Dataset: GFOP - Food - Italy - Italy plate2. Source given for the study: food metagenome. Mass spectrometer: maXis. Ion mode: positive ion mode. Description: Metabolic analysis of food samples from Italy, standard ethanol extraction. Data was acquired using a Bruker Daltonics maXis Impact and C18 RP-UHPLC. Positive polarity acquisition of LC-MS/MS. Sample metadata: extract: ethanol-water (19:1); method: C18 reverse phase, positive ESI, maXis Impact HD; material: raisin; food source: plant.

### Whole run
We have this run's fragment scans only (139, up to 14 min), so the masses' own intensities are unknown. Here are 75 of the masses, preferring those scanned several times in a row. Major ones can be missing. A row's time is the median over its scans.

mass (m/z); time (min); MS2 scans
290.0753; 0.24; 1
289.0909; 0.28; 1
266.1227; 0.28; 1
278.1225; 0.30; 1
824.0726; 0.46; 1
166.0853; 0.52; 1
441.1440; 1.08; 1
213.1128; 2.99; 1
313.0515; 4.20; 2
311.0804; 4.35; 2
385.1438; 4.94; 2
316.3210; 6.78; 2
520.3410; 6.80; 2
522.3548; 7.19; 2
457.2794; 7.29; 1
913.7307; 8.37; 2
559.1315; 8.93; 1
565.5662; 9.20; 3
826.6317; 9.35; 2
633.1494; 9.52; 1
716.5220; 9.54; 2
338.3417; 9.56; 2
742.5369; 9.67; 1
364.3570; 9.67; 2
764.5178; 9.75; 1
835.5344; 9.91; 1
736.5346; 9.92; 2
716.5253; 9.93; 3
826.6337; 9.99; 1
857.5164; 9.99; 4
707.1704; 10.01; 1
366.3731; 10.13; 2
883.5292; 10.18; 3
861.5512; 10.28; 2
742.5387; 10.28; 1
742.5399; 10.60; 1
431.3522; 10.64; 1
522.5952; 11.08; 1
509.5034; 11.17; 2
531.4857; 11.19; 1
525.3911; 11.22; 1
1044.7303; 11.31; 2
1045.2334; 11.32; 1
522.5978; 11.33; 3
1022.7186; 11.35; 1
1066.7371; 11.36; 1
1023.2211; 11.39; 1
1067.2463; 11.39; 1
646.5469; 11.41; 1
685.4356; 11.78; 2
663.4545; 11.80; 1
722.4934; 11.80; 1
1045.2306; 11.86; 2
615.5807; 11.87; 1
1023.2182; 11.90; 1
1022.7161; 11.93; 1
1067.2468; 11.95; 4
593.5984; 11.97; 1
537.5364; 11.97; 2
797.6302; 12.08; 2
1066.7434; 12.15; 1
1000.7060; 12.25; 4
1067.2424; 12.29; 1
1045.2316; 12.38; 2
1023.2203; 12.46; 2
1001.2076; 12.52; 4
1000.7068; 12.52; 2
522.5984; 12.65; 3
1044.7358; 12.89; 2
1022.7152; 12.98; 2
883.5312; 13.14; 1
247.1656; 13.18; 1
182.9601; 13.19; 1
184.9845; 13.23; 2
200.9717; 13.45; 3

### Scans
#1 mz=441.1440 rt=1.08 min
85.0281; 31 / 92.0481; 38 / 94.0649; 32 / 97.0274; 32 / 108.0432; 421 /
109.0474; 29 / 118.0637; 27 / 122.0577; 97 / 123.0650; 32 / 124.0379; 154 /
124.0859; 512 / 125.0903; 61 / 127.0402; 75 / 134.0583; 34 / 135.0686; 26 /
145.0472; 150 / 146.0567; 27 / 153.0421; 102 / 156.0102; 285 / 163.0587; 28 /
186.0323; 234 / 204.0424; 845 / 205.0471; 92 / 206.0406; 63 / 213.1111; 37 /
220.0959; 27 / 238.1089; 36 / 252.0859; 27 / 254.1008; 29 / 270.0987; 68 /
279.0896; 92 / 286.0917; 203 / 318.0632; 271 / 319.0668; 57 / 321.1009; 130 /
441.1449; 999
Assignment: [M+H]+ of C18H24N4O7S; best candidate, uncertain: Cc1cc(C)nc(NS(=O)(=O)c2ccc(NC3OC(CO)C(O)C(O)C3O)cc2)n1. Likely class: Benzene and substituted derivatives.
Annotated peaks:
108.0432: C4H4N4+•
124.0379: C4H4N4O+•
124.0859: C6H10N3+
153.0421: C7H7NO3+•
186.0323: C6H8N3O2S+
204.0424: C6H10N3O3S+
206.0406: C5H8N3O6+
213.1111: C11H17O4+
286.0917: C12H16NO7+ (C6H9N3S lost)
318.0632: C12H16NO7S+ (C6H9N3 lost)
441.1449: precursor
Possible structures for C18H24N4O7S [M+H]+ (probability):
Cc1cc(C)nc(NS(=O)(=O)c2ccc(NC3OC(CO)C(O)C(O)C3O)cc2)n1, p=0.63
none of these, p=0.37

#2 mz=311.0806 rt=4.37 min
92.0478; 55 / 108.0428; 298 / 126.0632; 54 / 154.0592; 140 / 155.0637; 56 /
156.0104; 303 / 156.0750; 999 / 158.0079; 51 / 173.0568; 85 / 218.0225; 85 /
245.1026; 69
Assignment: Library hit: Sulfadimethoxine; C12H14N4O4S; [M+H]+; COc1cc(NS(=O)(=O)c2ccc(N)cc2)nc(OC)n1. Could also be Sulfadoxine (COc1ncnc(NS(=O)(=O)c2ccc(N)cc2)c1OC).
Annotated peaks:
108.0428: C4H4N4+•
156.0104: C6H6NO2S+ (C6H9N3O2 lost)
173.0568: C6H9N2O4+ (C6H6N2S lost)
218.0225: C6H8N3O4S+ (C6H7N lost)
245.1026: C12H13N4O2+ (H2O2S lost)

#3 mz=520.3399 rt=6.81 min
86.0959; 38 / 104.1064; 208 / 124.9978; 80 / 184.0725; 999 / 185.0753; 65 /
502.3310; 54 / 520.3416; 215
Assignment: [M+H]+ of LPC 18:2, C26H50NO7P (rule-based lipid annotation).
Annotated peaks:
104.1064: C5H14NO+
184.0725: C5H15NO4P+
502.3310: C26H49NO6P+ (H2O lost)
520.3416: precursor

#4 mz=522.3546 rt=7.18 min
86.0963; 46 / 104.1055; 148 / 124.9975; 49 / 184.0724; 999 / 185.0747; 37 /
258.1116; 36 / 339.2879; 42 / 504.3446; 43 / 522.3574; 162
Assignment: Fragments are those of a lysophosphatidylcholine. Mass fits LPC 18:1, C26H52NO7P, as [M+H]+.
Annotated peaks:
86.0963: C5H12N+
184.0724: C5H15NO4P+
339.2879: C21H39O3+ (C5H14NO4P lost)
504.3446: C26H51NO6P+ (H2O lost)
522.3574: precursor

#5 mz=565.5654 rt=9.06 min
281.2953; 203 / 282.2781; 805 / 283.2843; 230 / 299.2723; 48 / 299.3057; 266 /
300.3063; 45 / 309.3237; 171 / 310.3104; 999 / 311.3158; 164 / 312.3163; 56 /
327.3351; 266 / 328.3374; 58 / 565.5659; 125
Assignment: [M+H]+ of C36H72N2O2; probably N-[2-(hexadecanoylamino)ethyl]octadecanamide, CCCCCCCCCCCCCCCCCC(=O)NCCNC(=O)CCCCCCCCCCCCCCC or a near isomer. Likely class: Fatty Acyls.
Annotated peaks:
281.2953: C18H37N2+
282.2781: C18H36NO+
299.2723: C22H35+
299.3057: C18H39N2O+
310.3104: C20H40NO+
327.3351: C20H43N2O+
565.5659: precursor

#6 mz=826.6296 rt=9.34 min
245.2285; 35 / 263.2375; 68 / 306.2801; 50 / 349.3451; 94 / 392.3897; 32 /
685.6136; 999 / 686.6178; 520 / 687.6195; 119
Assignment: [M+H]+ of PE 42:3, C47H88NO8P (rule-based lipid annotation). Only the total of carbons and double bonds is known.
Annotated peaks:
263.2375: C18H31O+
306.2801: C20H36NO+
349.3451: C24H45O+
685.6136: C45H81O4+ (C2H8NO4P lost)
686.6178: C41H85NO4P+ (C6H4O4 lost)

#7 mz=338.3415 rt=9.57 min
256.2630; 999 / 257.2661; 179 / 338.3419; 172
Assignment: [M+H]+ of C22H43NO; probably N-cyclohexylhexadecanamide, CCCCCCCCCCCCCCCC(=O)NC1CCCCC1 or a near isomer. Likely class: Fatty Acyls.
Annotated peaks:
256.2630: C16H34NO+ (C6H10 lost)
338.3419: precursor

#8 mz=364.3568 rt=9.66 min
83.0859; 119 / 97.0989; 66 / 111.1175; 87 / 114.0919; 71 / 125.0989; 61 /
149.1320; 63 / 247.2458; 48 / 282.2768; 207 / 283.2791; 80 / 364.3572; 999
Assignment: C24H46NO+; most likely C24H45NO as [M+H]+. No structure assigned.

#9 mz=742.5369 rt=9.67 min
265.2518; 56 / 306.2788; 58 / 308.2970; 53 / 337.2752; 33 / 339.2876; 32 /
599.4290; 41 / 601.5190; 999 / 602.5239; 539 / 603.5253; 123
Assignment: PE 36:3, C41H76NO8P, [M+H]+; phosphatidylethanolamine by its class-specific fragments. Only the total of carbons and double bonds is known.
Annotated peaks:
265.2518: C18H33O+
306.2788: C20H36NO+
601.5190: C39H69O4+ (C2H8NO4P lost)
602.5239: C35H73NO4P+ (C6H4O4 lost)

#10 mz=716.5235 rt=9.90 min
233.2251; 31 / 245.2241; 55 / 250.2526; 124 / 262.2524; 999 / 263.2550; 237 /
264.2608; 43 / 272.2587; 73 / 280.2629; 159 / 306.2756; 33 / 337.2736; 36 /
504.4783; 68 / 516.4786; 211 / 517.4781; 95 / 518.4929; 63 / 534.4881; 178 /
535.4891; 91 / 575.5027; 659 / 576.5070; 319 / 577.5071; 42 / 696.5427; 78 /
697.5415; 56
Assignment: Level 3: PE 34:2 | C39H74NO8P | [M+H]+. Only the total of carbons and double bonds is known.
Annotated peaks:
250.2526: C17H32N+
262.2524: C18H32N+
272.2587: C16H34NO2+
280.2629: C18H34NO+
504.4783: C33H62NO2+
516.4786: C34H62NO2+
517.4781: C38H61+
518.4929: C34H64NO2+ (C5H11O6P lost)
534.4881: C34H64NO3+ (C5H11O5P lost)
535.4891: C38H63O+
575.5027: C37H67O4+ (C2H8NO4P lost)

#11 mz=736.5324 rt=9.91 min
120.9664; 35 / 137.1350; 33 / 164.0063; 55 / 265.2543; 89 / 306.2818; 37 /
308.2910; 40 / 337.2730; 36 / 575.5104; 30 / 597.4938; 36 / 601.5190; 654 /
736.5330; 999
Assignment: A weak lead: HexCer 34:2;O3, C40H75NO9, [M+Na]+. Another ion of the same compound would help confirm this.
Annotated peaks:
308.2910: C18H39NNaO+
736.5330: precursor

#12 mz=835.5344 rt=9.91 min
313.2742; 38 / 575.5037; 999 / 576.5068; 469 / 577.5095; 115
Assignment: A weak lead: PI 34:2, C43H79O13P, [M+H]+.
Annotated peaks:
575.5037: C37H67O4+

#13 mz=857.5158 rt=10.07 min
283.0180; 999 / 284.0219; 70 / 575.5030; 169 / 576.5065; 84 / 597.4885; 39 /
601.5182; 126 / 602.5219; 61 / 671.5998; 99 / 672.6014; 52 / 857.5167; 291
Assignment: C43H79NaO13P+; most likely C43H79O13P as [M+Na]+. No structure assigned. Likely class: Glycerophospholipids.
Annotated peaks:
283.0180: C6H13NaO9P+
857.5167: precursor

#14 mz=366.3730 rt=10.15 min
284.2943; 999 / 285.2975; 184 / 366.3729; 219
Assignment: [M+H]+ of C24H47NO; probably N-cyclohexyloctadecanamide, CCCCCCCCCCCCCCCCCC(=O)NC1CCCCC1 or a near isomer.
Annotated peaks:
284.2943: C18H38NO+ (C6H10 lost)
366.3729: precursor

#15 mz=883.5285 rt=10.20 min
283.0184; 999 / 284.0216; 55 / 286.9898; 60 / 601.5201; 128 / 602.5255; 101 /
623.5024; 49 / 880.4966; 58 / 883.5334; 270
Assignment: C45H81NaO13P+; most likely C45H81O13P as [M+Na]+. No structure assigned.
Annotated peaks:
283.0184: C6H13NaO9P+
883.5334: precursor

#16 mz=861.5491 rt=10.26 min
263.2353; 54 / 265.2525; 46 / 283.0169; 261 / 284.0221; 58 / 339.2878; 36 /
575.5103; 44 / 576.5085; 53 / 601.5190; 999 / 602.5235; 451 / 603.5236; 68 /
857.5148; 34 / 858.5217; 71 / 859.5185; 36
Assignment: C45H82O13P+; most likely C45H81O13P as [M+H]+. No structure assigned.
Annotated peaks:
263.2353: C18H31O+
265.2525: C18H33O+
283.0169: C15H8O4P+
601.5190: C39H69O4+

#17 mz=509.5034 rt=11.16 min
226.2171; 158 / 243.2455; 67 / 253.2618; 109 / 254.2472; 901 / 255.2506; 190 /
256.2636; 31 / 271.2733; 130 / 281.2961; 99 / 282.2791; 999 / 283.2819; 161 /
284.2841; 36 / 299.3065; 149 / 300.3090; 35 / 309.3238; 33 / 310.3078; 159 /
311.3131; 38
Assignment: [M+H]+ of C32H64N2O2; a weak lead is N-[2-(tetradecanoylamino)ethyl]hexadecanamide, CCCCCCCCCCCCCCCC(=O)NCCNC(=O)CCCCCCCCCCCCC or something close to it.
Annotated peaks:
226.2171: C14H28NO+
254.2472: C16H32NO+
271.2733: C16H35N2O+
281.2961: C18H37N2+
282.2791: C18H36NO+
299.3065: C18H39N2O+

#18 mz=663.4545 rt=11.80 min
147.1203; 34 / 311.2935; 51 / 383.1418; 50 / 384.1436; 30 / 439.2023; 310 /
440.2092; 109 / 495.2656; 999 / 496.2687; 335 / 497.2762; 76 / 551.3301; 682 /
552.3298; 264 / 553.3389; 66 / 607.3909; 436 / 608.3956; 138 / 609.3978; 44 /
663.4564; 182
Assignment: [M+H]+, C42H63O4P, CC(C)(C)c1ccc(OP(=O)(Oc2ccc(C(C)(C)C)cc2C(C)(C)C)Oc2ccc(C(C)(C)C)cc2C(C)(C)C)c(C(C)(C)C)c1, Tris(2,4-di-tert-butylphenyl)phosphate [level 2].
Annotated peaks:
383.1418: C22H24O4P+
439.2023: C26H32O4P+
440.2092: C26H33O4P+•
495.2656: C30H40O4P+ (C12H24 lost)
551.3301: C34H48O4P+ (C8H16 lost)
607.3909: C38H56O4P+ (C4H8 lost)
663.4564: precursor

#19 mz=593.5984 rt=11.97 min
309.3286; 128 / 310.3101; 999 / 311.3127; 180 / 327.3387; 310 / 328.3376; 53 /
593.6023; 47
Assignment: [M+H]+ of C38H76N2O2; probably CCCCCCCCCCCCCCCCCC(=O)NCCNC(=O)CCCCCCCCCCCCCCCCC or a near isomer.
Annotated peaks:
310.3101: C20H40NO+
327.3387: C20H43N2O+
593.6023: precursor

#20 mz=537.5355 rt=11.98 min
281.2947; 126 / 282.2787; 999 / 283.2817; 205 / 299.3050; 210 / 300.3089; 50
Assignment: [M+H]+ of C34H68N2O2; a weak lead is N-[2-(hexadecanoylamino)ethyl]hexadecanamide, CCCCCCCCCCCCCCCC(=O)NCCNC(=O)CCCCCCCCCCCCCCC or something close to it.
Annotated peaks:
281.2947: C18H37N2+
282.2787: C18H36NO+
299.3050: C18H39N2O+

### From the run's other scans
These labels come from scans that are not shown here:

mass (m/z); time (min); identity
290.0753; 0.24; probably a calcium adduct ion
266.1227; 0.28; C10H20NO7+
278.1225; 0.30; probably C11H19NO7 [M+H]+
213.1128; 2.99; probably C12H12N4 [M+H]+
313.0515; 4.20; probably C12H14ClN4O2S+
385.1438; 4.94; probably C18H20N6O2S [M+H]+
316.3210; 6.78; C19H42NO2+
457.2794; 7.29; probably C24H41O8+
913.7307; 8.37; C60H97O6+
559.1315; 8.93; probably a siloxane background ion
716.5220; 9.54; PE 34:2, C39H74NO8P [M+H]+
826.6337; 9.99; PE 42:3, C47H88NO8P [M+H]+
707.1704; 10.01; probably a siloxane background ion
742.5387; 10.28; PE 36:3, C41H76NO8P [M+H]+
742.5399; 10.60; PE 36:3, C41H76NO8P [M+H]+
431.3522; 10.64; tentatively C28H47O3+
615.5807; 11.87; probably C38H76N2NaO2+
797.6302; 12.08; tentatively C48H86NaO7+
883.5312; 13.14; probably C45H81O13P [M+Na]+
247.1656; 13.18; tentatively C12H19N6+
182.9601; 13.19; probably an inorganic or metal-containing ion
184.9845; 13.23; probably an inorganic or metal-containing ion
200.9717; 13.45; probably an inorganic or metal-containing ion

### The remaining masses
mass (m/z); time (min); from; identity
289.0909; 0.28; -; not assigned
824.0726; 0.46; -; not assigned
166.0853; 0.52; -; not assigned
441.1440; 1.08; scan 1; tentatively Cc1cc(C)nc(NS(=O)(=O)c2ccc(NC3OC(CO)C(O)C(O)C3O)cc2)n1, C18H24N4O7S [M+H]+
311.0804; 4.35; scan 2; putatively Sulfadimethoxine or an isomer, C12H14N4O4S [M+H]+, often an added standard
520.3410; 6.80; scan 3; LPC 18:2, C26H50NO7P [M+H]+
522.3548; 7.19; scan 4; LPC 18:1, C26H52NO7P [M+H]+
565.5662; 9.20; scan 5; likely N-[2-(hexadecanoylamino)ethyl]octadecanamide or an isomer, C36H72N2O2 [M+H]+, usually a lab contaminant
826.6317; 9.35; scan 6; PE 42:3, C47H88NO8P [M+H]+
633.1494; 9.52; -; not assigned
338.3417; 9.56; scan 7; likely N-cyclohexylhexadecanamide or an isomer, C22H43NO [M+H]+, usually a lab contaminant
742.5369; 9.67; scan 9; PE 36:3, C41H76NO8P [M+H]+
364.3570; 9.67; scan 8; probably C24H45NO [M+H]+
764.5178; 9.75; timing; probably [M+Na]+ of the molecule that gives 742.5369 (PE 36:3)
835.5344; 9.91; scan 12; tentatively PI 34:2, C43H79O13P [M+H]+
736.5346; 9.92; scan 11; tentatively HexCer 34:2;O3, C40H75NO9 [M+Na]+
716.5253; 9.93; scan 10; PE 34:2, C39H74NO8P [M+H]+
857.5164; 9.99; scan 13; probably C43H79O13P [M+Na]+
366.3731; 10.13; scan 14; likely N-cyclohexyloctadecanamide or an isomer, C24H47NO [M+H]+, usually a lab contaminant
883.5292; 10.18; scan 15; probably C45H81O13P [M+Na]+
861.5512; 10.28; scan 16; probably C45H81O13P [M+H]+
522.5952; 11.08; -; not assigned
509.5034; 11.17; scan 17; tentatively N-[2-(tetradecanoylamino)ethyl]hexadecanamide or an isomer, C32H64N2O2 [M+H]+, usually a lab contaminant
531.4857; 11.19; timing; probably [M+Na]+ of the molecule that gives 509.5034 (C32H64N2O2), usually a lab contaminant
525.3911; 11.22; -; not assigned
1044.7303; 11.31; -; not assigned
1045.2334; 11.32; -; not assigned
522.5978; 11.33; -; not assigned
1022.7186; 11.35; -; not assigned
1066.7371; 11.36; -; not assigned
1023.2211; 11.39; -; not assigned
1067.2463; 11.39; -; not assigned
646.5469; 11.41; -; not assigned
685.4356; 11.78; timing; probably [M+Na]+ of the molecule that gives 663.4545 (putatively Tris(2,4-di-tert-butylphenyl)phosphate), usually a lab contaminant
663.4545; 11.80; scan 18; putatively Tris(2,4-di-tert-butylphenyl)phosphate, C42H63O4P [M+H]+, usually a lab contaminant
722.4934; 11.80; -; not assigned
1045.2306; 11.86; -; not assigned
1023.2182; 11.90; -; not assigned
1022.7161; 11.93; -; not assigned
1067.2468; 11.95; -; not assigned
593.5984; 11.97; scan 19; likely CCCCCCCCCCCCCCCCCC(=O)NCCNC(=O)CCCCCCCCCCCCCCCCC or an isomer, C38H76N2O2 [M+H]+, usually a lab contaminant
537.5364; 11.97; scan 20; tentatively N-[2-(hexadecanoylamino)ethyl]hexadecanamide or an isomer, C34H68N2O2 [M+H]+, usually a lab contaminant
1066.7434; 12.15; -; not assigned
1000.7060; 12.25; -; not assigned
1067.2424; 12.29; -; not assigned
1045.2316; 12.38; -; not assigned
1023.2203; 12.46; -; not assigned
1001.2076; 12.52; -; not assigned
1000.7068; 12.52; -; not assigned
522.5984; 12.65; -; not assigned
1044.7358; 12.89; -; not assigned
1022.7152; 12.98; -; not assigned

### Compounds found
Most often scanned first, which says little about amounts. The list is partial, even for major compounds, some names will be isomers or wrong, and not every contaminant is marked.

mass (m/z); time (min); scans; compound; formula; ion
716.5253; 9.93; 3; PE 34:2; C39H74NO8P; [M+H]+
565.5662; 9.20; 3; likely N-[2-(hexadecanoylamino)ethyl]octadecanamide or an isomer, usually a lab contaminant; C36H72N2O2; [M+H]+
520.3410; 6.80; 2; LPC 18:2; C26H50NO7P; [M+H]+
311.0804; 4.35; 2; putatively Sulfadimethoxine or an isomer, often an added standard; C12H14N4O4S; [M+H]+
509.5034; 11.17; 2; tentatively N-[2-(tetradecanoylamino)ethyl]hexadecanamide or an isomer, usually a lab contaminant; C32H64N2O2; [M+H]+
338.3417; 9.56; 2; likely N-cyclohexylhexadecanamide or an isomer, usually a lab contaminant; C22H43NO; [M+H]+
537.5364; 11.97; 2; tentatively N-[2-(hexadecanoylamino)ethyl]hexadecanamide or an isomer, usually a lab contaminant; C34H68N2O2; [M+H]+
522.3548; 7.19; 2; LPC 18:1; C26H52NO7P; [M+H]+
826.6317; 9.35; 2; PE 42:3; C47H88NO8P; [M+H]+
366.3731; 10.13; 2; likely N-cyclohexyloctadecanamide or an isomer, usually a lab contaminant; C24H47NO; [M+H]+
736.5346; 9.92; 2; tentatively HexCer 34:2;O3; C40H75NO9; [M+Na]+
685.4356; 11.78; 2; putatively Tris(2,4-di-tert-butylphenyl)phosphate, usually a lab contaminant; C42H63O4P; probably [M+Na]+
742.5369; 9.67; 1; PE 36:3; C41H76NO8P; [M+H]+
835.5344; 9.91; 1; tentatively PI 34:2; C43H79O13P; [M+H]+
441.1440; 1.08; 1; tentatively Cc1cc(C)nc(NS(=O)(=O)c2ccc(NC3OC(CO)C(O)C(O)C3O)cc2)n1; C18H24N4O7S; [M+H]+
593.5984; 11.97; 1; likely CCCCCCCCCCCCCCCCCC(=O)NCCNC(=O)CCCCCCCCCCCCCCCCC or an isomer, usually a lab contaminant; C38H76N2O2; [M+H]+